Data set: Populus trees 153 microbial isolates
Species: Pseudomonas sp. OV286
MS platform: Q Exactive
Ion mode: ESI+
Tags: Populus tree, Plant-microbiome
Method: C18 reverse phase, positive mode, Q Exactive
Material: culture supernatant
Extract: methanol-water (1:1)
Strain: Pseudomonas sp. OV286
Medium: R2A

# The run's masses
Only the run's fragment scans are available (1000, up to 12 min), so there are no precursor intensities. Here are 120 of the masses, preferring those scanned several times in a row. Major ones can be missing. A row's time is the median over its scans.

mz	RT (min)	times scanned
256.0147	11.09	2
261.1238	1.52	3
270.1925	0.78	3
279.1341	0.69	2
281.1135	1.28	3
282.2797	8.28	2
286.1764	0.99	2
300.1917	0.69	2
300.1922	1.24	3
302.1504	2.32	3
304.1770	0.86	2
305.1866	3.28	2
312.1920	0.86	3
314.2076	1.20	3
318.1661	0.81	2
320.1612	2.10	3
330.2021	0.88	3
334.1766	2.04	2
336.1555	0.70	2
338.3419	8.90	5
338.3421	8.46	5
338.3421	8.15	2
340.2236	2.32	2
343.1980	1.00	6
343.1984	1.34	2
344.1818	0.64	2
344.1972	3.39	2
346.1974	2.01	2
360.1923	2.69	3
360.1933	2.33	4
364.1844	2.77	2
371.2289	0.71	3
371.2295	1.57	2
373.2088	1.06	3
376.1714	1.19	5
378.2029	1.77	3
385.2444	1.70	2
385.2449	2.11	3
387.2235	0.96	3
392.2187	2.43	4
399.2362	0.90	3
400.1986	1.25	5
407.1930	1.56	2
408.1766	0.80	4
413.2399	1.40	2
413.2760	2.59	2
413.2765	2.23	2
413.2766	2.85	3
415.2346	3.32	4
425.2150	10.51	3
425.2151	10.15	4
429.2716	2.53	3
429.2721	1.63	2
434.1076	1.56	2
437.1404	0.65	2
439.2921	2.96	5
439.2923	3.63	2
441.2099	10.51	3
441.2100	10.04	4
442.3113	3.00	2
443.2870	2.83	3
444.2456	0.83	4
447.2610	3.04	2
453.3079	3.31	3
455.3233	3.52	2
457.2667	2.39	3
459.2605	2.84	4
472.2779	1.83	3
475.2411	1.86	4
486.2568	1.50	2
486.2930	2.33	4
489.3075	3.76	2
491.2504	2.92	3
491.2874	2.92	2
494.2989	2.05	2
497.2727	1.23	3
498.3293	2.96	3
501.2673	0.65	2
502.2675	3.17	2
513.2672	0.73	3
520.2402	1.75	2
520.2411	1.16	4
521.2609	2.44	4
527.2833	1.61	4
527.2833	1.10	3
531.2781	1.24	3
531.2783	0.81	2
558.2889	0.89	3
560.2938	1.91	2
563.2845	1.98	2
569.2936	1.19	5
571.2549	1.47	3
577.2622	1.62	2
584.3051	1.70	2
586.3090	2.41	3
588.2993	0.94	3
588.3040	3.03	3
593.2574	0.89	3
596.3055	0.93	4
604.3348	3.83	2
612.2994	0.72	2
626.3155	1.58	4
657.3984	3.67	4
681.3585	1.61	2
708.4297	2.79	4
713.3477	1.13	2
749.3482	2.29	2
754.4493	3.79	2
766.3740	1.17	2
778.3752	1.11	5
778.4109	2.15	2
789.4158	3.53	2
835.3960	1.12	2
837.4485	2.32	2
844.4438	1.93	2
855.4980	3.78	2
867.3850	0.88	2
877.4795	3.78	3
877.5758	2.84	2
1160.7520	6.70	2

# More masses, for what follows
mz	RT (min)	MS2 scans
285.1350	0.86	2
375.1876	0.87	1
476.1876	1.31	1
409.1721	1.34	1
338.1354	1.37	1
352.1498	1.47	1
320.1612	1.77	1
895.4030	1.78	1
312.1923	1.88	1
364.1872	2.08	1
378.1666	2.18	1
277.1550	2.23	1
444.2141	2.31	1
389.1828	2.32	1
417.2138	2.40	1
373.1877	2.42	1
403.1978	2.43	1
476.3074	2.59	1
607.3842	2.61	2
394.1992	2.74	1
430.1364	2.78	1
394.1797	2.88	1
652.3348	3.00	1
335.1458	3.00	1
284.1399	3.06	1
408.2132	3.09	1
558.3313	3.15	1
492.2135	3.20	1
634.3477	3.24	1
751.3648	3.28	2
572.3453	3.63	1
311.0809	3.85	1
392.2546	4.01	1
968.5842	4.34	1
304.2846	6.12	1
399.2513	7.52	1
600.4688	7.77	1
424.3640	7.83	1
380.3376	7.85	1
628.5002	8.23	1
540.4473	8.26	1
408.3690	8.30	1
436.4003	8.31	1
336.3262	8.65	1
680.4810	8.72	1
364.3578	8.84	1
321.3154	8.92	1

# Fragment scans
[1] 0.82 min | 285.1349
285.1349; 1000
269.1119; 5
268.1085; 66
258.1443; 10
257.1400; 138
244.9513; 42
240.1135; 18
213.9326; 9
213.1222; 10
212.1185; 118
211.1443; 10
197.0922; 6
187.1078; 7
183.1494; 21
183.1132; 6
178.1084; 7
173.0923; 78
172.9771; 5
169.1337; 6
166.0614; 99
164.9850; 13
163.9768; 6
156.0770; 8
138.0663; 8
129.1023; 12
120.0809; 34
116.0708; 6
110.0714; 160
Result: [M+H]+ of C15H16N4O2; a weak lead is CYCLO(-HIS-PHE), O=C1NC(Cc2cnc[nH]2)C(=O)NC1Cc1ccccc1 or something close to it. Likely class: Carboxylic acids and derivatives.
Peak formulas, by exact mass: 285.1349: C15H17N4O2+ (precursor) | 268.1085: C15H14N3O2+ (loss of NH3) | 257.1400: C14H17N4O+ (loss of CO) | 240.1135: C14H14N3O+ (loss of CH3NO) | 212.1185: C13H14N3+ (loss of C2H3NO2) | 166.0614: C7H8N3O2+ | 156.0770: C6H10N3O2+ | 138.0663: C6H8N3O+ | 110.0714: C5H8N3+

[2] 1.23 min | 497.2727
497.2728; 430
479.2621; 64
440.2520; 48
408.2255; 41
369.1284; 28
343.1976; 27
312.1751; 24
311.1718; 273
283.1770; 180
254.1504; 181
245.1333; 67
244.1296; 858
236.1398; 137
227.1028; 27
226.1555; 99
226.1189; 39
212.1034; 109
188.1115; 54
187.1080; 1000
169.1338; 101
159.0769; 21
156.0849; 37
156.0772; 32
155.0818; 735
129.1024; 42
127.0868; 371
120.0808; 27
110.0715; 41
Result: [M+H]+ of C22H36N6O7; probably CC(NC(=O)C1CCCN1C(=O)CNC(=O)C(NC(=O)C1CCCN1C(=O)CN)C(C)C)C(=O)O or a near isomer.
Peak formulas, by exact mass: 497.2728: C22H37N6O7+ (precursor) | 479.2621: C22H35N6O6+ (loss of H2O) | 408.2255: C19H30N5O5+ (loss of C3H7NO2) | 311.1718: C14H23N4O4+ | 283.1770: C13H23N4O3+ | 254.1504: C12H20N3O3+ | 244.1296: C10H18N3O4+ | 236.1398: C12H18N3O2+ | 226.1555: C11H20N3O2+ | 212.1034: C9H14N3O3+ | 187.1080: C8H15N2O3+ | 169.1338: C9H17N2O+ | 155.0818: C7H11N2O2+ | 127.0868: C6H11N2O+ | 110.0715: C5H8N3+

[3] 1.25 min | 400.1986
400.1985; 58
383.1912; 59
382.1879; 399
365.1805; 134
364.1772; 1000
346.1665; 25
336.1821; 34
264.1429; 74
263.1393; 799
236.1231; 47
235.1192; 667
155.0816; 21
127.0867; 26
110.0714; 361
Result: [M+H]+ of C20H25N5O4; a weak lead is NC(Cc1cnc[nH]1)C(=O)N1CCCC1C(=O)NC(Cc1ccccc1)C(=O)O or something close to it. Likely class: Polypeptides.
Peak formulas, by exact mass: 400.1985: C20H26N5O4+ (precursor) | 382.1879: C20H24N5O3+ (loss of H2O) | 364.1772: C20H22N5O2+ (loss of 2 H2O) | 263.1393: C14H19N2O3+ | 235.1192: C11H15N4O2+ | 110.0714: C5H8N3+

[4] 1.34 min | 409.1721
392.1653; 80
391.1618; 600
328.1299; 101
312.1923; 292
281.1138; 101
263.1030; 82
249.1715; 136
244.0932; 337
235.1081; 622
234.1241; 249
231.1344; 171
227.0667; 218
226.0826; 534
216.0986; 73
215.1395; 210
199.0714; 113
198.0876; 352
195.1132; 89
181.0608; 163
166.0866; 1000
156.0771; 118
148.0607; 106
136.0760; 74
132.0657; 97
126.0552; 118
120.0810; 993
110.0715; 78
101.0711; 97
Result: [M+H]+ of C18H24N4O7; a weak lead is Gln-Asp-Phe, NC(=O)CCC(N)C(=O)NC(CC(=O)O)C(=O)NC(Cc1ccccc1)C(=O)O or something close to it. Likely class: Polypeptides.
Peak formulas, by exact mass: 391.1618: C18H23N4O6+ (loss of H2O) | 328.1299: C17H18N3O4+ | 281.1138: C13H17N2O5+ | 263.1030: C13H15N2O4+ | 249.1715: C13H21N4O+ | 244.0932: C9H14N3O5+ | 235.1081: C12H15N2O3+ | 234.1241: C12H16N3O2+ | 231.1344: C10H19N2O4+ | 227.0667: C9H11N2O5+ | 226.0826: C9H12N3O4+ | 216.0986: C8H14N3O4+ | 215.1395: C10H19N2O3+ | 199.0714: C8H11N2O4+ | 198.0876: C8H12N3O3+ | 195.1132: C10H15N2O2+ | 181.0608: C8H9N2O3+ | 166.0866: C9H12NO2+ | 156.0771: C6H10N3O2+ | 148.0607: C5H10NO4+ | 136.0760: C8H10NO+ | 132.0657: C5H10NO3+ | 126.0552: C6H8NO2+ | 110.0715: C5H8N3+ | 101.0711: C4H9N2O+

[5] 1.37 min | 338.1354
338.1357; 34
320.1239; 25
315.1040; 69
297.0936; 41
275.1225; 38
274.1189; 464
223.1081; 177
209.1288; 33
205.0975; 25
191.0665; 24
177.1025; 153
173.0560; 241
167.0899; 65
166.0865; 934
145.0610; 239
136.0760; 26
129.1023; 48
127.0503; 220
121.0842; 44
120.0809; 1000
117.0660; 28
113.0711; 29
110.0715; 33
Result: [M+H]+ of C15H19N3O6; a weak lead is Asp-Gly-Phe, NC(CC(=O)O)C(=O)NCC(=O)NC(Cc1ccccc1)C(=O)O or something close to it.
Peak formulas, by exact mass: 338.1357: C15H20N3O6+ (precursor) | 274.1189: C14H16N3O3+ (loss of CH2O2 + H2O) | 223.1081: C11H15N2O3+ | 177.1025: C10H13N2O+ | 173.0560: C6H9N2O4+ | 166.0865: C9H12NO2+ | 145.0610: C5H9N2O3+ | 127.0503: C5H7N2O2+

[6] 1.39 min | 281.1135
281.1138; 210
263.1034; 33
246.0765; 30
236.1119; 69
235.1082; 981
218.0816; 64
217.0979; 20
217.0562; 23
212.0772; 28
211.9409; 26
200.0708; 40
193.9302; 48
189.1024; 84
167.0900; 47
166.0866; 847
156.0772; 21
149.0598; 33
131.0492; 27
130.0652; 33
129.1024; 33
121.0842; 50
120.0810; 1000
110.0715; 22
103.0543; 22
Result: Level 3: C13H16N2O5 | [M+H]+ | Asp-Phe or isomer | NC(CC(=O)O)C(O)=NC(Cc1ccccc1)C(=O)O. Belongs to Organic acids and derivatives > Carboxylic acids and derivatives.
Peak formulas, by exact mass: 281.1138: C13H17N2O5+ (precursor) | 246.0765: C13H12NO4+ (loss of H2O + NH3) | 235.1082: C12H15N2O3+ (loss of CH2O2) | 217.0979: C12H13N2O2+ (loss of CH2O2 + H2O) | 200.0708: C12H10NO2+ | 166.0866: C9H12NO2+ | 149.0598: C9H9O2+ | 131.0492: C9H7O+ | 130.0652: C9H8N+ | 103.0543: C8H7+

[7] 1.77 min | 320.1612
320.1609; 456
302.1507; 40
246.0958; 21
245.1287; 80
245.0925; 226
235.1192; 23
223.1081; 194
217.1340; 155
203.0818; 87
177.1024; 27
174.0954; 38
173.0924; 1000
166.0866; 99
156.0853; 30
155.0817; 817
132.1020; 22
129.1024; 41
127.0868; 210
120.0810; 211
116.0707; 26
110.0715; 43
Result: [M+H]+ of C16H21N3O4; a weak lead is Pro-Gly-Phe, O=C(CNC(=O)C1CCCN1)NC(Cc1ccccc1)C(=O)O or something close to it. Likely class: Polypeptides.
Peak formulas, by exact mass: 320.1609: C16H22N3O4+ (precursor) | 302.1507: C16H20N3O3+ (loss of H2O) | 245.1287: C14H17N2O2+ (loss of C2H5NO2) | 245.0925: C13H13N2O3+ (loss of C3H9NO) | 223.1081: C11H15N2O3+ (loss of C5H7NO) | 217.1340: C13H17N2O+ | 203.0818: C11H11N2O2+ | 173.0924: C7H13N2O3+ | 166.0866: C9H12NO2+ | 155.0817: C7H11N2O2+ | 127.0868: C6H11N2O+ | 110.0715: C5H8N3+

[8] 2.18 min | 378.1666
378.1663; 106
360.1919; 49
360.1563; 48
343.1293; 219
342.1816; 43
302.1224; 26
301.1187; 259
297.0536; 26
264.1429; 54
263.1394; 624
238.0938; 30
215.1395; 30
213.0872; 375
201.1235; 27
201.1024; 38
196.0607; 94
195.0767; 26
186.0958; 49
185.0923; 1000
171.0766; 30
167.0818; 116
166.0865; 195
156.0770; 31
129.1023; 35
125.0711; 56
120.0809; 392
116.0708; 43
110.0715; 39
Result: [M+H]+ of C18H23N3O6; a weak lead is Asp-Pro-Phe, NC(CC(=O)O)C(=O)N1CCCC1C(=O)NC(Cc1ccccc1)C(=O)O or something close to it. Likely class: Polypeptides.
Peak formulas, by exact mass: 378.1663: C18H24N3O6+ (precursor) | 360.1563: C18H22N3O5+ (loss of H2O) | 343.1293: C18H19N2O5+ (loss of H2O + NH3) | 301.1187: C16H17N2O4+ (loss of C2H7NO2) | 263.1394: C14H19N2O3+ | 213.0872: C9H13N2O4+ | 196.0607: C9H10NO4+ | 185.0923: C8H13N2O3+ | 167.0818: C8H11N2O2+ | 166.0865: C9H12NO2+ | 125.0711: C6H9N2O+ | 116.0708: C5H10NO2+

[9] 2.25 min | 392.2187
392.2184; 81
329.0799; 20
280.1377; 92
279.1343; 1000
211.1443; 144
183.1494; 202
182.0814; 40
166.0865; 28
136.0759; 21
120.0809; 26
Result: [M+H]+ of C20H29N3O5; a weak lead is Ile-Pro-Tyr, CCC(C)C(N)C(=O)N1CCCC1C(=O)NC(Cc1ccc(O)cc1)C(=O)O or something close to it. Likely class: Carboxylic acids and derivatives.
Peak formulas, by exact mass: 392.2184: C20H30N3O5+ (precursor) | 279.1343: C14H19N2O4+ | 211.1443: C11H19N2O2+ | 183.1494: C10H19N2O+
Structure candidates for C20H29N3O5 [M+H]+, most likely first: 0.16 Ile-Pro-Tyr, CCC(C)C(N)C(=O)N1CCCC1C(=O)NC(Cc1ccc(O)cc1)C(=O)O | 0.11 Leu-Pro-Tyr, CC(C)CC(N)C(=O)N1CCCC1C(=O)NC(Cc1ccc(O)cc1)C(=O)O | 0.73 none of these

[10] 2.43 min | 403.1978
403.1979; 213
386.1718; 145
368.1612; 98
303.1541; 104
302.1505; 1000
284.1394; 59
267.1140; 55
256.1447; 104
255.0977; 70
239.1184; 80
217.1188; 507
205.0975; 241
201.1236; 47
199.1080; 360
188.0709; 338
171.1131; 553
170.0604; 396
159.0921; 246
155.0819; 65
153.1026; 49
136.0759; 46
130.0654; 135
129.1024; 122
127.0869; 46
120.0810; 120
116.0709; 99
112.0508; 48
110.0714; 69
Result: [M+H]+ of C20H26N4O5; a weak lead is CC(O)C(NC(=O)C1CCCN1C(=O)C(N)Cc1c[nH]c2ccccc12)C(=O)O or something close to it.
Peak formulas, by exact mass: 403.1979: C20H27N4O5+ (precursor) | 386.1718: C20H24N3O5+ (loss of NH3) | 368.1612: C20H22N3O4+ (loss of H2O + NH3) | 302.1505: C16H20N3O3+ | 284.1394: C16H18N3O2+ | 267.1140: C16H15N2O2+ | 256.1447: C15H18N3O+ | 255.0977: C11H15N2O5+ | 239.1184: C15H15N2O+ | 217.1188: C9H17N2O4+ | 205.0975: C11H13N2O2+ | 201.1236: C9H17N2O3+ | 199.1080: C9H15N2O3+ | 188.0709: C11H10NO2+ | 171.1131: C8H15N2O2+ | 170.0604: C11H8NO+ | 159.0921: C10H11N2+ | 155.0819: C7H11N2O2+ | 153.1026: C8H13N2O+ | 136.0759: C8H10NO+ | 130.0654: C9H8N+ | 127.0869: C6H11N2O+ | 116.0709: C5H10NO2+ | 112.0508: C4H6N3O+ | 110.0714: C5H8N3+
Structure candidates for C20H26N4O5 [M+H]+, most likely first: 0.30 CC(O)C(NC(=O)C1CCCN1C(=O)C(N)Cc1c[nH]c2ccccc12)C(=O)O | 0.18 CC(O)C(N)C(=O)N1CCCC1C(=O)NC(Cc1c[nH]c2ccccc12)C(=O)O | 0.03 CC(O)C(NC(=O)C1CCCN1)C(=O)NC(Cc1c[nH]c2ccccc12)C(=O)O | 0.49 none of these

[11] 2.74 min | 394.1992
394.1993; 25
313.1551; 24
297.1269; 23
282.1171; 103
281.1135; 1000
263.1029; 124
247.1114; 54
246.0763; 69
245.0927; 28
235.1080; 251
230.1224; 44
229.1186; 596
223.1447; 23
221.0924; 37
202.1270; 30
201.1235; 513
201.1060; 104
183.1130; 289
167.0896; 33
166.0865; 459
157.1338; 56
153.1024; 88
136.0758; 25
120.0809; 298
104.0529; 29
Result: [M+H]+ of C19H27N3O6; a weak lead is Leu-Asp-Phe, CC(C)CC(N)C(=O)NC(CC(=O)O)C(=O)NC(Cc1ccccc1)C(=O)O or something close to it.
Peak formulas, by exact mass: 394.1993: C19H28N3O6+ (precursor) | 281.1135: C13H17N2O5+ | 263.1029: C13H15N2O4+ | 247.1114: C18H15O+ | 246.0763: C13H12NO4+ | 235.1080: C12H15N2O3+ | 229.1186: C10H17N2O4+ | 201.1235: C9H17N2O3+ | 183.1130: C9H15N2O2+ | 166.0865: C9H12NO2+ | 157.1338: C8H17N2O+ | 153.1024: C8H13N2O+

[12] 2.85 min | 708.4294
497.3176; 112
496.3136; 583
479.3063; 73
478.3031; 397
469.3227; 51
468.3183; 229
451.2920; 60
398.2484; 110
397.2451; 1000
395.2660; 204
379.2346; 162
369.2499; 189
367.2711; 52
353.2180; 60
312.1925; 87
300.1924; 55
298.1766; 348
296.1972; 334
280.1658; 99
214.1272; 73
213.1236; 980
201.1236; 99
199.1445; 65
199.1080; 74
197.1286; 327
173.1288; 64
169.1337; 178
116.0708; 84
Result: [M+H]+ of C34H57N7O9; probably CC(C)C(NC(=O)C(NC(=O)C1CCCN1C(=O)C(N)C(C)O)C(C)C)C(=O)NC(C(=O)N1CCCC1C(=O)N1CCCC1C(=O)O)C(C)C or a near isomer. Likely class: Polypeptides.
Peak formulas, by exact mass: 496.3136: C24H42N5O6+ | 395.2660: C20H35N4O4+ | 379.2346: C19H31N4O4+ | 367.2711: C19H35N4O3+ | 296.1972: C15H26N3O3+ | 280.1658: C14H22N3O3+ | 213.1236: C10H17N2O3+ | 201.1236: C9H17N2O3+ | 199.1445: C10H19N2O2+ | 199.1080: C9H15N2O3+ | 197.1286: C10H17N2O2+ | 173.1288: C8H17N2O2+ | 169.1337: C9H17N2O+ | 116.0708: C5H10NO2+

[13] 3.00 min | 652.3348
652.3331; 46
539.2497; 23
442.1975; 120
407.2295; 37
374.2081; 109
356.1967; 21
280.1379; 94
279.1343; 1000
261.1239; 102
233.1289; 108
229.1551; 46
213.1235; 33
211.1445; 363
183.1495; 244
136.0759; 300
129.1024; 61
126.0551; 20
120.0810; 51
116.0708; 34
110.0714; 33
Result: [M+H]+ of C34H45N5O8; a weak lead is CC(C)CC(N)C(=O)N1CCCC1C(=O)NC(Cc1ccc(O)cc1)C(=O)N1CCCC1C(=O)NC(Cc1ccc(O)cc1)C(=O)O or something close to it.
Peak formulas, by exact mass: 652.3331: C34H46N5O8+ (precursor) | 442.1975: C23H28N3O6+ | 374.2081: C20H28N3O4+ | 279.1343: C14H19N2O4+ | 261.1239: C14H17N2O3+ | 233.1289: C13H17N2O2+ | 229.1551: C11H21N2O3+ | 211.1445: C11H19N2O2+ | 183.1495: C10H19N2O+ | 136.0759: C8H10NO+
Structure candidates for C34H45N5O8 [M+H]+, most likely first: 0.24 CC(C)CC(N)C(=O)N1CCCC1C(=O)NC(Cc1ccc(O)cc1)C(=O)N1CCCC1C(=O)NC(Cc1ccc(O)cc1)C(=O)O | 0.04 CCC(C)C(N)C(=O)N1CCCC1C(=O)NC(Cc1ccc(O)cc1)C(=O)N1CCCC1C(=O)NC(Cc1ccc(O)cc1)C(=O)O (in silico) | 0.72 none of these

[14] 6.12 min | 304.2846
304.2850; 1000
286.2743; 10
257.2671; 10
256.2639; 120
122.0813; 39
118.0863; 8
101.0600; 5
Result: [M+H]+ of C17H37NO3; a weak lead is N,N-bis(2-hydroxyethyl)tridecan-1-amine oxide, CCCCCCCCCCCCC[N+]([O-])(CCO)CCO or something close to it. Likely class: Organonitrogen compounds.
Peak formulas, by exact mass: 304.2850: C17H38NO3+ (precursor) | 286.2743: C17H36NO2+ (loss of H2O) | 256.2639: C16H34NO+ (loss of CH4O2) | 122.0813: C4H12NO3+ | 118.0863: C5H12NO2+ | 101.0600: C5H9O2+

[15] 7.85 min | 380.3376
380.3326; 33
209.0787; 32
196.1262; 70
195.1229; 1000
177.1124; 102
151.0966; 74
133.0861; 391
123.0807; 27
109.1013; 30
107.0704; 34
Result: [M+NH4]+ of C20H42O5; a weak lead is 3,6,9,12-Tetraoxatetracosan-1-ol, CCCCCCCCCCCCOCCOCCOCCOCCO or something close to it. Likely class: Organooxygen compounds.
Peak formulas, by exact mass: 195.1229: C8H19O5+ | 151.0966: C6H15O4+

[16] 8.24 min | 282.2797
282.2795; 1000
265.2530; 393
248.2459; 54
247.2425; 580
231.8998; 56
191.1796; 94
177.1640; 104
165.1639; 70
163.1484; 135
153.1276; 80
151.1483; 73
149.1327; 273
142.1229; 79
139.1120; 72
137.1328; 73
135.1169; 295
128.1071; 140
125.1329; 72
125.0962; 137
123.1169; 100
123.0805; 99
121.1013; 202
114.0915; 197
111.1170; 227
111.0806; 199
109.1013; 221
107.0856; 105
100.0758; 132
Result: Tentatively the lipid FA 18:1 amide (C18H35NO, [M+H]+).
Peak formulas, by exact mass: 282.2795: C18H36NO+ (precursor) | 265.2530: C18H33O+ (loss of NH3) | 247.2425: C18H31+ (loss of H2O + NH3) | 165.1639: C12H21+ | 153.1276: C10H17O+ | 151.1483: C11H19+ | 149.1327: C11H17+ | 142.1229: C8H16NO+ | 139.1120: C9H15O+ | 137.1328: C10H17+ | 135.1169: C10H15+ | 128.1071: C7H14NO+ | 125.1329: C9H17+ | 125.0962: C8H13O+ | 123.1169: C9H15+ | 123.0805: C8H11O+ | 121.1013: C9H13+ | 114.0915: C6H12NO+ | 111.1170: C8H15+ | 111.0806: C7H11O+ | 109.1013: C8H13+ | 107.0856: C8H11+ | 100.0758: C5H10NO+

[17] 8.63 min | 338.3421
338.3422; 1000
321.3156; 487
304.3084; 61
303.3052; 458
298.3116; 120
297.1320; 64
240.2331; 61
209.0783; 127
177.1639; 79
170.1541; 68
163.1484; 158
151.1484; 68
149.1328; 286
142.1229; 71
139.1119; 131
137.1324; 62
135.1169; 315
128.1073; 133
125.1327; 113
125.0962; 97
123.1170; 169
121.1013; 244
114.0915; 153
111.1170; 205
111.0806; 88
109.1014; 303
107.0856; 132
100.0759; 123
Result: [M+H]+ of C22H43NO. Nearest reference: FA 22:1 amide; the fit is partial. The chain is known only by its carbons and double bonds.
Peak formulas, by exact mass: 338.3422: C22H44NO+ (precursor) | 321.3156: C22H41O+ (loss of NH3) | 303.3052: C22H39+ (loss of H2O + NH3) | 240.2331: C15H30NO+ (loss of C7H14) | 177.1639: C13H21+ | 170.1541: C10H20NO+ | 163.1484: C12H19+ | 151.1484: C11H19+ | 149.1328: C11H17+ | 142.1229: C8H16NO+ | 139.1119: C9H15O+ | 137.1324: C10H17+ | 135.1169: C10H15+ | 128.1073: C7H14NO+ | 125.1327: C9H17+ | 123.1170: C9H15+ | 121.1013: C9H13+ | 114.0915: C6H12NO+ | 111.1170: C8H15+ | 109.1014: C8H13+

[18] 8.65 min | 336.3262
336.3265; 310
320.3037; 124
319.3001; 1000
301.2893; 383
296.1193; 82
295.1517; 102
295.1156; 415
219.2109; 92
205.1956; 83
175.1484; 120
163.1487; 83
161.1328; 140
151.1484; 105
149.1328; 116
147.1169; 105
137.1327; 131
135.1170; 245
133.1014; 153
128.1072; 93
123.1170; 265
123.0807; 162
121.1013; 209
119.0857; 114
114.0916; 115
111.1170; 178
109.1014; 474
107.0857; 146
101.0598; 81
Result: Tentatively the lipid FA 22:2 amide (C22H41NO, [M+H]+).
Peak formulas, by exact mass: 336.3265: C22H42NO+ (precursor) | 319.3001: C22H39O+ (loss of NH3) | 301.2893: C22H37+ (loss of H2O + NH3) | 219.2109: C16H27+ | 205.1956: C15H25+ | 175.1484: C13H19+ | 163.1487: C12H19+ | 161.1328: C12H17+ | 151.1484: C11H19+ | 149.1328: C11H17+ | 147.1169: C11H15+ | 137.1327: C10H17+ | 135.1170: C10H15+ | 133.1014: C10H13+ | 128.1072: C7H14NO+ | 123.1170: C9H15+ | 123.0807: C8H11O+ | 121.1013: C9H13+ | 119.0857: C9H11+ | 114.0916: C6H12NO+ | 111.1170: C8H15+ | 109.1014: C8H13+ | 107.0857: C8H11+

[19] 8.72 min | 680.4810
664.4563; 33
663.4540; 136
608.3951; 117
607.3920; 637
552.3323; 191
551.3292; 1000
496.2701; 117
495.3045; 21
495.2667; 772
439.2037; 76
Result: Likely Tris(2,4-di-tert-butylphenyl)phosphate, CC(C)(C)c1ccc(OP(=O)(Oc2ccc(C(C)(C)C)cc2C(C)(C)C)Oc2ccc(C(C)(C)C)cc2C(C)(C)C)c(C(C)(C)C)c1 (C42H63O4P, [M+NH4]+). Likely class: Organic phosphoric acids and derivatives.
Peak formulas, by exact mass: 663.4540: C42H64O4P+ (loss of NH3) | 607.3920: C38H56O4P+ (loss of C4H11N) | 551.3292: C34H48O4P+ | 495.2667: C30H40O4P+ | 439.2037: C26H32O4P+
Structure candidates for C42H63O4P [M+NH4]+, most likely first: 0.79 Tris(2,4-di-tert-butylphenyl)phosphate, CC(C)(C)c1ccc(OP(=O)(Oc2ccc(C(C)(C)C)cc2C(C)(C)C)Oc2ccc(C(C)(C)C)cc2C(C)(C)C)c(C(C)(C)C)c1 | 0.21 none of these

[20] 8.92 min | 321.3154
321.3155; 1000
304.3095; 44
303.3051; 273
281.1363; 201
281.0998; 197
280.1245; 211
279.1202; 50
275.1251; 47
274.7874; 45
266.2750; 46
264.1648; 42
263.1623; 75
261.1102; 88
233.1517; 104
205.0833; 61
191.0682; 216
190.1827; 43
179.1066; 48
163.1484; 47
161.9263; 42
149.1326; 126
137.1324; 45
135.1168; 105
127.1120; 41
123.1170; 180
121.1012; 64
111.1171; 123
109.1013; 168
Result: Tentatively the lipid FA 22:1 (C22H42O2, [M+H-H2O]+).

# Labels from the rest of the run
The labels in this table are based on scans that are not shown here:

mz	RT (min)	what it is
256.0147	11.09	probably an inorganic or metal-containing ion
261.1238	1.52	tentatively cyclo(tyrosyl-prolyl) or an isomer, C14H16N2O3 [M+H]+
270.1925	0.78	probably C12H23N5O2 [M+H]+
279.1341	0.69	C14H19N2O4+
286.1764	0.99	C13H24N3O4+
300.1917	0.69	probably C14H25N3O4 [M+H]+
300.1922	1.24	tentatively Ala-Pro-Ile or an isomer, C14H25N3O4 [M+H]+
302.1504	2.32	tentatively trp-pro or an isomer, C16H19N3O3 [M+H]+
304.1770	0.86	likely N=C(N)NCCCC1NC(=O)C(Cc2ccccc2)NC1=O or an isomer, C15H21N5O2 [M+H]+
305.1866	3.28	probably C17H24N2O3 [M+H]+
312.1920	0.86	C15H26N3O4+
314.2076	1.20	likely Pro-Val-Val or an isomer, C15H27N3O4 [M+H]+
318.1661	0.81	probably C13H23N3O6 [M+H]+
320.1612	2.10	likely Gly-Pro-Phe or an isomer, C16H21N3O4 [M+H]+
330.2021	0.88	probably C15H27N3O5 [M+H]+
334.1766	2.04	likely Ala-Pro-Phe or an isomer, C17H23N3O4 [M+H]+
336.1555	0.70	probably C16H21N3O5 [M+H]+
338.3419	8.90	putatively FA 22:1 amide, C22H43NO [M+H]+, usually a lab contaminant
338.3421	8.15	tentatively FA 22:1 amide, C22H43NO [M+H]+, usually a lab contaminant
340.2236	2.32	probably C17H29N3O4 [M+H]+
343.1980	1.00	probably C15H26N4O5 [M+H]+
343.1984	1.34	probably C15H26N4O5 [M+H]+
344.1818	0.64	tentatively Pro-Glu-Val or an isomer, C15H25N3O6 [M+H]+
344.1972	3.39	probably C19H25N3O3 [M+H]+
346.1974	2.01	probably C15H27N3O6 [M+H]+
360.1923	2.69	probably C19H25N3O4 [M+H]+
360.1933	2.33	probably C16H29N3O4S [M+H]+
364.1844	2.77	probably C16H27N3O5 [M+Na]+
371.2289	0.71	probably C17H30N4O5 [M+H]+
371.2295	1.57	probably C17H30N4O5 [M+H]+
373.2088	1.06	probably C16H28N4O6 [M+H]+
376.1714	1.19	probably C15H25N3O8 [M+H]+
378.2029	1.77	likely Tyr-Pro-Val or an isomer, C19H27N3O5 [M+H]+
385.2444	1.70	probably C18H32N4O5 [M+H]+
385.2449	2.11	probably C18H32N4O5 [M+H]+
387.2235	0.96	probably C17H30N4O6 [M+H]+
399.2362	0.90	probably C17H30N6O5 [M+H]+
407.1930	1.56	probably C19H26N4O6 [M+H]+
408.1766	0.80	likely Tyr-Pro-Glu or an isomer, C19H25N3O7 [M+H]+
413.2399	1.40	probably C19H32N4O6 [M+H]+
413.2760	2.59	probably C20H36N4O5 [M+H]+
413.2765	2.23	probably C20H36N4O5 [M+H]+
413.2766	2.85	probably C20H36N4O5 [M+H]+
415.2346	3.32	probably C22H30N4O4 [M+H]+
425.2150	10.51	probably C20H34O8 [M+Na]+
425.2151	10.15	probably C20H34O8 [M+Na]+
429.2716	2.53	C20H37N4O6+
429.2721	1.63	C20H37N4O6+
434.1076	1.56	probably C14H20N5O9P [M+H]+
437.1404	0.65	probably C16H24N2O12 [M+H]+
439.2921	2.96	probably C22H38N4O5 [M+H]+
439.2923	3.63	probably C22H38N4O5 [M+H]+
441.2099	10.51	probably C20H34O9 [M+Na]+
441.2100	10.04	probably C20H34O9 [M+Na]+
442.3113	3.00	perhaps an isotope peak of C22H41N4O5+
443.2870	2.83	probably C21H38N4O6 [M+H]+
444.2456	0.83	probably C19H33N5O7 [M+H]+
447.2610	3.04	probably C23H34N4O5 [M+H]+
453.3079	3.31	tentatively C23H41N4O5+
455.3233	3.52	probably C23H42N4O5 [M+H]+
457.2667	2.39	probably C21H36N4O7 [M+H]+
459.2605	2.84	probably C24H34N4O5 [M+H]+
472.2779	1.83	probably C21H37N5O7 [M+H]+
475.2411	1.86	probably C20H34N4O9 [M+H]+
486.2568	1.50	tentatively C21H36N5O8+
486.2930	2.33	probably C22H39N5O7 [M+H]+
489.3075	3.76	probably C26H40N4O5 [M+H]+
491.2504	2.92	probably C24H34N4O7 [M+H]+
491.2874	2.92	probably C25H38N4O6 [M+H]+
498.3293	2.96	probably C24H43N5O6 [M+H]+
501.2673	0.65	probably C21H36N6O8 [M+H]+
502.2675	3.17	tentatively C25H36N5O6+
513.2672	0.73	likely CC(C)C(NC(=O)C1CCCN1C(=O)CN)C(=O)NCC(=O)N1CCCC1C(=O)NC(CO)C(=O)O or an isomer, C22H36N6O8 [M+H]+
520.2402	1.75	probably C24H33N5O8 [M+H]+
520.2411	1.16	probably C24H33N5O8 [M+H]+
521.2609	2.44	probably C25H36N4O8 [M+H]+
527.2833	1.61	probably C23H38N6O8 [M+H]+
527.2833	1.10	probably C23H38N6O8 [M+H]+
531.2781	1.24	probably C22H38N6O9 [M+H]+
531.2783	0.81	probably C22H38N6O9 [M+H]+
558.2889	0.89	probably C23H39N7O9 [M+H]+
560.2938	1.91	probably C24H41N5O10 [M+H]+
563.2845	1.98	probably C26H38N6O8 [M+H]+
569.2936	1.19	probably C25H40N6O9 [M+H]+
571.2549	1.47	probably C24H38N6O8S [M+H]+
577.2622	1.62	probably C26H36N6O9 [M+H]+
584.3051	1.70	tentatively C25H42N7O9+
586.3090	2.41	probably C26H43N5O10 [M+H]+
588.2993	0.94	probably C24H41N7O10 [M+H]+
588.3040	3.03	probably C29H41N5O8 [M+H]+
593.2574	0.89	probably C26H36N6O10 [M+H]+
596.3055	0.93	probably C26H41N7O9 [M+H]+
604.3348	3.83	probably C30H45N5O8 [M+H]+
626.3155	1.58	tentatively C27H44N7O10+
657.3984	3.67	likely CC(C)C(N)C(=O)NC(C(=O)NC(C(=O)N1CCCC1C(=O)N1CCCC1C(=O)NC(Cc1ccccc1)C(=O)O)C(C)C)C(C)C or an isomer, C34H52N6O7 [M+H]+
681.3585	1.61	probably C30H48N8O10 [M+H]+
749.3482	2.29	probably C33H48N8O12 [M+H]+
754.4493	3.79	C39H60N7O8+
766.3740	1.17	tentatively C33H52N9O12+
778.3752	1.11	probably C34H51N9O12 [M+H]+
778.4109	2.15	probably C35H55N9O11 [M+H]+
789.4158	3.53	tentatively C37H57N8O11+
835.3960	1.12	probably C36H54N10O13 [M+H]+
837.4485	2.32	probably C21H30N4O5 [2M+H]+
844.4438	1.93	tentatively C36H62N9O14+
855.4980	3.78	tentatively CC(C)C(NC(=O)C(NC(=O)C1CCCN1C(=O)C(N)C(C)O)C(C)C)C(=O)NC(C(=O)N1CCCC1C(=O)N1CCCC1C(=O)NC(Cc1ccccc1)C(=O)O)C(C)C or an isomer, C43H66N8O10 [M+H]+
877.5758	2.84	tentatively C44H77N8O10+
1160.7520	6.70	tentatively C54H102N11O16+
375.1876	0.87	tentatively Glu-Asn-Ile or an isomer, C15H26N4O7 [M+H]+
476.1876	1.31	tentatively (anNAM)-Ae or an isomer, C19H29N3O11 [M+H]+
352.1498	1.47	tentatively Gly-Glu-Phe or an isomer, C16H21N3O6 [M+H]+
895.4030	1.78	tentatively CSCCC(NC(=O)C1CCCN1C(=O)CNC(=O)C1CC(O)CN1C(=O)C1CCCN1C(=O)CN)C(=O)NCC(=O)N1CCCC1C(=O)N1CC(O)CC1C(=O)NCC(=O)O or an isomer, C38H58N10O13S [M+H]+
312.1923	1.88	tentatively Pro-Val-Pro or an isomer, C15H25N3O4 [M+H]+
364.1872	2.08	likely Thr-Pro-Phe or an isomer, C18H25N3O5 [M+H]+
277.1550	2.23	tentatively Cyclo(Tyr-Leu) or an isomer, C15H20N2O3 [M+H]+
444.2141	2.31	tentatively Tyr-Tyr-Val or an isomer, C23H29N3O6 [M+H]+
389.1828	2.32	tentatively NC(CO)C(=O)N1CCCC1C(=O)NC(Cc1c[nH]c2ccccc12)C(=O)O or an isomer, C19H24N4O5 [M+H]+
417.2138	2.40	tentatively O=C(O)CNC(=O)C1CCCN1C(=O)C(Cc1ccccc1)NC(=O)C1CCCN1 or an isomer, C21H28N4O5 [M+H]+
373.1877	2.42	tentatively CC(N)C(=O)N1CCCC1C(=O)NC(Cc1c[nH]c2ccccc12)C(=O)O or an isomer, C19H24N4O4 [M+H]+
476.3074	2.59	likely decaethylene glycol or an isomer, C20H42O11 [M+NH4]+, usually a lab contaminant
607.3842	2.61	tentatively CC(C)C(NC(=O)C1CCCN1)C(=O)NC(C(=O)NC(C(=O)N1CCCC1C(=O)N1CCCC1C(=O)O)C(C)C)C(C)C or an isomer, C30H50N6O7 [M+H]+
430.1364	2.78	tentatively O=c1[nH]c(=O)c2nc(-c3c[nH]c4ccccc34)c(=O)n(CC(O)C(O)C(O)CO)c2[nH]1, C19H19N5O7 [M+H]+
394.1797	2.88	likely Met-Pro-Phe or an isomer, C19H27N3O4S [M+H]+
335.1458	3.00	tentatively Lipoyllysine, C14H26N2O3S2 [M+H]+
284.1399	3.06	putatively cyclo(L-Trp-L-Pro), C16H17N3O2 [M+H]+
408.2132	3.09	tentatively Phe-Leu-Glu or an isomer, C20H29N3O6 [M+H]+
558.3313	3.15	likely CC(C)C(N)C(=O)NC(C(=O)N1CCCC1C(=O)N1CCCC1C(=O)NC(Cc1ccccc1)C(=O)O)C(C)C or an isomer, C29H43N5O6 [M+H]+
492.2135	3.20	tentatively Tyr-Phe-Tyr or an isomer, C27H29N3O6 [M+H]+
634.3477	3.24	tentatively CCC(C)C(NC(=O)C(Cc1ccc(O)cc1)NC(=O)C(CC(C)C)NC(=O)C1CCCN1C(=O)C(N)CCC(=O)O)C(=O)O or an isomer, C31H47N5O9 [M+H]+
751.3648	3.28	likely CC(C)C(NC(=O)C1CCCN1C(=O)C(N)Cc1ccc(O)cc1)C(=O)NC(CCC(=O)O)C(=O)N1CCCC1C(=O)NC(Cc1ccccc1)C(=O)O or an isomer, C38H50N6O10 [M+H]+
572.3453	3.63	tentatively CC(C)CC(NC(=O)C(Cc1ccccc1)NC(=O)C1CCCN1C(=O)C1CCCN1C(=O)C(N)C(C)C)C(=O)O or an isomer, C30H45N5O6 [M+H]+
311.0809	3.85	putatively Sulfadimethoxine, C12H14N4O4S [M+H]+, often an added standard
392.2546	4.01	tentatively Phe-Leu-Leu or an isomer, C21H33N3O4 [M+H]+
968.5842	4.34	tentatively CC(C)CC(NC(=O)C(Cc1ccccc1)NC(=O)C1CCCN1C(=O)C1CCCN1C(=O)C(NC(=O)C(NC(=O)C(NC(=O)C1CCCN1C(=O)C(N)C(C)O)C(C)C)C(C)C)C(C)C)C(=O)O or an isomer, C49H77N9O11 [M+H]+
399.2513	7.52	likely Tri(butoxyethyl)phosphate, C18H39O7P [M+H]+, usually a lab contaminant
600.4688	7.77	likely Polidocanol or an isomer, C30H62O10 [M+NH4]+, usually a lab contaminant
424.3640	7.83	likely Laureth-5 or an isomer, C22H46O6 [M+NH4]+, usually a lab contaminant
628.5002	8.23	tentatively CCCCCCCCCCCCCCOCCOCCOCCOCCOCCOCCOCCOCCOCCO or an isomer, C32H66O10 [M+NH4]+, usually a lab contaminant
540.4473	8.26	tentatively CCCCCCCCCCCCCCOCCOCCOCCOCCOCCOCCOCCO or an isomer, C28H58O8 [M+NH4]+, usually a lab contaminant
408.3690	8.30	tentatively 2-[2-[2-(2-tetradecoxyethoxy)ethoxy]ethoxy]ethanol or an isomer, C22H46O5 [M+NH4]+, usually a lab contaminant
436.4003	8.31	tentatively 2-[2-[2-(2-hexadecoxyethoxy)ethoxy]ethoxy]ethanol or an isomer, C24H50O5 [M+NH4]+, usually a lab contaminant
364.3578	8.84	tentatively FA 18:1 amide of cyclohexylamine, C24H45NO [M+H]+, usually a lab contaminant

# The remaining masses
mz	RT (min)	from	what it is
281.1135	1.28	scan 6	tentatively Asp-Phe or an isomer, C13H16N2O5 [M+H]+
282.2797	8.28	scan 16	tentatively FA 18:1 amide, C18H35NO [M+H]+, usually a lab contaminant
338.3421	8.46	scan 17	tentatively FA 22:1 amide or an isomer, C22H43NO [M+H]+, usually a lab contaminant
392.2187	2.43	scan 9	tentatively Ile-Pro-Tyr or an isomer, C20H29N3O5 [M+H]+
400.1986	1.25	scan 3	tentatively NC(Cc1cnc[nH]1)C(=O)N1CCCC1C(=O)NC(Cc1ccccc1)C(=O)O or an isomer, C20H25N5O4 [M+H]+
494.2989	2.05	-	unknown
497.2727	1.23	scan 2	likely CC(NC(=O)C1CCCN1C(=O)CNC(=O)C(NC(=O)C1CCCN1C(=O)CN)C(C)C)C(=O)O or an isomer, C22H36N6O7 [M+H]+
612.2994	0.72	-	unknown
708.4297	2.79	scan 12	likely CC(C)C(NC(=O)C(NC(=O)C1CCCN1C(=O)C(N)C(C)O)C(C)C)C(=O)NC(C(=O)N1CCCC1C(=O)N1CCCC1C(=O)O)C(C)C or an isomer, C34H57N7O9 [M+H]+
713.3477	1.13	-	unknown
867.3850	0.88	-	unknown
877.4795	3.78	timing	probably [M+Na]+ of the molecule that gives 855.4980 (C43H66N8O10)
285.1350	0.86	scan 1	tentatively CYCLO(-HIS-PHE) or an isomer, C15H16N4O2 [M+H]+
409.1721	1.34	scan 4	tentatively Gln-Asp-Phe or an isomer, C18H24N4O7 [M+H]+
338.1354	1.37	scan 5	tentatively Asp-Gly-Phe or an isomer, C15H19N3O6 [M+H]+
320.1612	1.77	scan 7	tentatively Pro-Gly-Phe or an isomer, C16H21N3O4 [M+H]+
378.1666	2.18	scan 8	tentatively Asp-Pro-Phe or an isomer, C18H23N3O6 [M+H]+
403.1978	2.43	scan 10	tentatively CC(O)C(NC(=O)C1CCCN1C(=O)C(N)Cc1c[nH]c2ccccc12)C(=O)O or an isomer, C20H26N4O5 [M+H]+
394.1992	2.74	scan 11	tentatively Leu-Asp-Phe or an isomer, C19H27N3O6 [M+H]+
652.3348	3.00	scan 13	tentatively CC(C)CC(N)C(=O)N1CCCC1C(=O)NC(Cc1ccc(O)cc1)C(=O)N1CCCC1C(=O)NC(Cc1ccc(O)cc1)C(=O)O or an isomer, C34H45N5O8 [M+H]+
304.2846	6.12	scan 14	tentatively N,N-bis(2-hydroxyethyl)tridecan-1-amine oxide or an isomer, C17H37NO3 [M+H]+, usually a lab contaminant
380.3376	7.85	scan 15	tentatively 3,6,9,12-Tetraoxatetracosan-1-ol or an isomer, C20H42O5 [M+NH4]+, usually a lab contaminant
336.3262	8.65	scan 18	tentatively FA 22:2 amide, C22H41NO [M+H]+, usually a lab contaminant
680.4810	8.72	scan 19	likely Tris(2,4-di-tert-butylphenyl)phosphate, C42H63O4P [M+NH4]+, usually a lab contaminant
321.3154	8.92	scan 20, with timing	tentatively FA 22:1, C22H42O2 [M+H-H2O]+, though it may just be [M+H-NH3]+ of the molecule that gives 338.3419 (putatively FA 22:1 amide), usually a lab contaminant

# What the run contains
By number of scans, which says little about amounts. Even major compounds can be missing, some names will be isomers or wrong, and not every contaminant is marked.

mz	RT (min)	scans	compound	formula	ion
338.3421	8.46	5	tentatively FA 22:1 amide or an isomer, usually a lab contaminant	C22H43NO	[M+H]+
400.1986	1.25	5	tentatively NC(Cc1cnc[nH]1)C(=O)N1CCCC1C(=O)NC(Cc1ccccc1)C(=O)O or an isomer	C20H25N5O4	[M+H]+
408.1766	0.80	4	likely Tyr-Pro-Glu or an isomer	C19H25N3O7	[M+H]+
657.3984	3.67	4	likely CC(C)C(N)C(=O)NC(C(=O)NC(C(=O)N1CCCC1C(=O)N1CCCC1C(=O)NC(Cc1ccccc1)C(=O)O)C(C)C)C(C)C or an isomer	C34H52N6O7	[M+H]+
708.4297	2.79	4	likely CC(C)C(NC(=O)C(NC(=O)C1CCCN1C(=O)C(N)C(C)O)C(C)C)C(=O)NC(C(=O)N1CCCC1C(=O)N1CCCC1C(=O)O)C(C)C or an isomer	C34H57N7O9	[M+H]+
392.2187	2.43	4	tentatively Ile-Pro-Tyr or an isomer	C20H29N3O5	[M+H]+
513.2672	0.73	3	likely CC(C)C(NC(=O)C1CCCN1C(=O)CN)C(=O)NCC(=O)N1CCCC1C(=O)NC(CO)C(=O)O or an isomer	C22H36N6O8	[M+H]+
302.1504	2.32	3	tentatively trp-pro or an isomer	C16H19N3O3	[M+H]+
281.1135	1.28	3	tentatively Asp-Phe or an isomer	C13H16N2O5	[M+H]+
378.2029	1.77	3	likely Tyr-Pro-Val or an isomer	C19H27N3O5	[M+H]+
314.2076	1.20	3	likely Pro-Val-Val or an isomer	C15H27N3O4	[M+H]+
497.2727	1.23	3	likely CC(NC(=O)C1CCCN1C(=O)CNC(=O)C(NC(=O)C1CCCN1C(=O)CN)C(C)C)C(=O)O or an isomer	C22H36N6O7	[M+H]+
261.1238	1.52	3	tentatively cyclo(tyrosyl-prolyl) or an isomer	C14H16N2O3	[M+H]+
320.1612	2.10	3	likely Gly-Pro-Phe or an isomer	C16H21N3O4	[M+H]+
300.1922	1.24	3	tentatively Ala-Pro-Ile or an isomer	C14H25N3O4	[M+H]+
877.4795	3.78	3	tentatively CC(C)C(NC(=O)C(NC(=O)C1CCCN1C(=O)C(N)C(C)O)C(C)C)C(=O)NC(C(=O)N1CCCC1C(=O)N1CCCC1C(=O)NC(Cc1ccccc1)C(=O)O)C(C)C or an isomer	C43H66N8O10	probably [M+Na]+
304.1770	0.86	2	likely N=C(N)NCCCC1NC(=O)C(Cc2ccccc2)NC1=O or an isomer	C15H21N5O2	[M+H]+
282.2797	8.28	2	tentatively FA 18:1 amide, usually a lab contaminant	C18H35NO	[M+H]+
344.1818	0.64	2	tentatively Pro-Glu-Val or an isomer	C15H25N3O6	[M+H]+
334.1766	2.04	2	likely Ala-Pro-Phe or an isomer	C17H23N3O4	[M+H]+
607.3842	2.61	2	tentatively CC(C)C(NC(=O)C1CCCN1)C(=O)NC(C(=O)NC(C(=O)N1CCCC1C(=O)N1CCCC1C(=O)O)C(C)C)C(C)C or an isomer	C30H50N6O7	[M+H]+
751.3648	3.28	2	likely CC(C)C(NC(=O)C1CCCN1C(=O)C(N)Cc1ccc(O)cc1)C(=O)NC(CCC(=O)O)C(=O)N1CCCC1C(=O)NC(Cc1ccccc1)C(=O)O or an isomer	C38H50N6O10	[M+H]+
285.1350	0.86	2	tentatively CYCLO(-HIS-PHE) or an isomer	C15H16N4O2	[M+H]+
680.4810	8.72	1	likely Tris(2,4-di-tert-butylphenyl)phosphate, usually a lab contaminant	C42H63O4P	[M+NH4]+
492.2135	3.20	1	tentatively Tyr-Phe-Tyr or an isomer	C27H29N3O6	[M+H]+
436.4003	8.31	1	tentatively 2-[2-[2-(2-hexadecoxyethoxy)ethoxy]ethoxy]ethanol or an isomer, usually a lab contaminant	C24H50O5	[M+NH4]+
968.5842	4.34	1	tentatively CC(C)CC(NC(=O)C(Cc1ccccc1)NC(=O)C1CCCN1C(=O)C1CCCN1C(=O)C(NC(=O)C(NC(=O)C(NC(=O)C1CCCN1C(=O)C(N)C(C)O)C(C)C)C(C)C)C(C)C)C(=O)O or an isomer	C49H77N9O11	[M+H]+
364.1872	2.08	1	likely Thr-Pro-Phe or an isomer	C18H25N3O5	[M+H]+
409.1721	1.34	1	tentatively Gln-Asp-Phe or an isomer	C18H24N4O7	[M+H]+
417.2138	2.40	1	tentatively O=C(O)CNC(=O)C1CCCN1C(=O)C(Cc1ccccc1)NC(=O)C1CCCN1 or an isomer	C21H28N4O5	[M+H]+
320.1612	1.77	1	tentatively Pro-Gly-Phe or an isomer	C16H21N3O4	[M+H]+
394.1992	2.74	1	tentatively Leu-Asp-Phe or an isomer	C19H27N3O6	[M+H]+
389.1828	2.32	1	tentatively NC(CO)C(=O)N1CCCC1C(=O)NC(Cc1c[nH]c2ccccc12)C(=O)O or an isomer	C19H24N4O5	[M+H]+
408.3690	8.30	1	tentatively 2-[2-[2-(2-tetradecoxyethoxy)ethoxy]ethoxy]ethanol or an isomer, usually a lab contaminant	C22H46O5	[M+NH4]+
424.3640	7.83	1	likely Laureth-5 or an isomer, usually a lab contaminant	C22H46O6	[M+NH4]+
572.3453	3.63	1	tentatively CC(C)CC(NC(=O)C(Cc1ccccc1)NC(=O)C1CCCN1C(=O)C1CCCN1C(=O)C(N)C(C)C)C(=O)O or an isomer	C30H45N5O6	[M+H]+
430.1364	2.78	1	tentatively O=c1[nH]c(=O)c2nc(-c3c[nH]c4ccccc34)c(=O)n(CC(O)C(O)C(O)CO)c2[nH]1	C19H19N5O7	[M+H]+
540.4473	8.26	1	tentatively CCCCCCCCCCCCCCOCCOCCOCCOCCOCCOCCOCCO or an isomer, usually a lab contaminant	C28H58O8	[M+NH4]+
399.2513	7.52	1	likely Tri(butoxyethyl)phosphate, usually a lab contaminant	C18H39O7P	[M+H]+
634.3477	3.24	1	tentatively CCC(C)C(NC(=O)C(Cc1ccc(O)cc1)NC(=O)C(CC(C)C)NC(=O)C1CCCN1C(=O)C(N)CCC(=O)O)C(=O)O or an isomer	C31H47N5O9	[M+H]+
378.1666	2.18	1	tentatively Asp-Pro-Phe or an isomer	C18H23N3O6	[M+H]+
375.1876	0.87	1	tentatively Glu-Asn-Ile or an isomer	C15H26N4O7	[M+H]+
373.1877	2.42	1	tentatively CC(N)C(=O)N1CCCC1C(=O)NC(Cc1c[nH]c2ccccc12)C(=O)O or an isomer	C19H24N4O4	[M+H]+
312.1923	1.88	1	tentatively Pro-Val-Pro or an isomer	C15H25N3O4	[M+H]+
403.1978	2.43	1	tentatively CC(O)C(NC(=O)C1CCCN1C(=O)C(N)Cc1c[nH]c2ccccc12)C(=O)O or an isomer	C20H26N4O5	[M+H]+
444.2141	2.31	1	tentatively Tyr-Tyr-Val or an isomer	C23H29N3O6	[M+H]+
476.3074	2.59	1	likely decaethylene glycol or an isomer, usually a lab contaminant	C20H42O11	[M+NH4]+
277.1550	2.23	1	tentatively Cyclo(Tyr-Leu) or an isomer	C15H20N2O3	[M+H]+
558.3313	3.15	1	likely CC(C)C(N)C(=O)NC(C(=O)N1CCCC1C(=O)N1CCCC1C(=O)NC(Cc1ccccc1)C(=O)O)C(C)C or an isomer	C29H43N5O6	[M+H]+
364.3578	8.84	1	tentatively FA 18:1 amide of cyclohexylamine, usually a lab contaminant	C24H45NO	[M+H]+
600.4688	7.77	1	likely Polidocanol or an isomer, usually a lab contaminant	C30H62O10	[M+NH4]+
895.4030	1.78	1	tentatively CSCCC(NC(=O)C1CCCN1C(=O)CNC(=O)C1CC(O)CN1C(=O)C1CCCN1C(=O)CN)C(=O)NCC(=O)N1CCCC1C(=O)N1CC(O)CC1C(=O)NCC(=O)O or an isomer	C38H58N10O13S	[M+H]+
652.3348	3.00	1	tentatively CC(C)CC(N)C(=O)N1CCCC1C(=O)NC(Cc1ccc(O)cc1)C(=O)N1CCCC1C(=O)NC(Cc1ccc(O)cc1)C(=O)O or an isomer	C34H45N5O8	[M+H]+
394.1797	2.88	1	likely Met-Pro-Phe or an isomer	C19H27N3O4S	[M+H]+
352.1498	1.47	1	tentatively Gly-Glu-Phe or an isomer	C16H21N3O6	[M+H]+
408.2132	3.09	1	tentatively Phe-Leu-Glu or an isomer	C20H29N3O6	[M+H]+
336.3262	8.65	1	tentatively FA 22:2 amide, usually a lab contaminant	C22H41NO	[M+H]+
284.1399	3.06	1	putatively cyclo(L-Trp-L-Pro)	C16H17N3O2	[M+H]+
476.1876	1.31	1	tentatively (anNAM)-Ae or an isomer	C19H29N3O11	[M+H]+
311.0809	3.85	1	putatively Sulfadimethoxine, often an added standard	C12H14N4O4S	[M+H]+
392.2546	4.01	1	tentatively Phe-Leu-Leu or an isomer	C21H33N3O4	[M+H]+
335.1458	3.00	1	tentatively Lipoyllysine	C14H26N2O3S2	[M+H]+
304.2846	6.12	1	tentatively N,N-bis(2-hydroxyethyl)tridecan-1-amine oxide or an isomer, usually a lab contaminant	C17H37NO3	[M+H]+
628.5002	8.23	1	tentatively CCCCCCCCCCCCCCOCCOCCOCCOCCOCCOCCOCCOCCOCCO or an isomer, usually a lab contaminant	C32H66O10	[M+NH4]+
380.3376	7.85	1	tentatively 3,6,9,12-Tetraoxatetracosan-1-ol or an isomer, usually a lab contaminant	C20H42O5	[M+NH4]+
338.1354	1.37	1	tentatively Asp-Gly-Phe or an isomer	C15H19N3O6	[M+H]+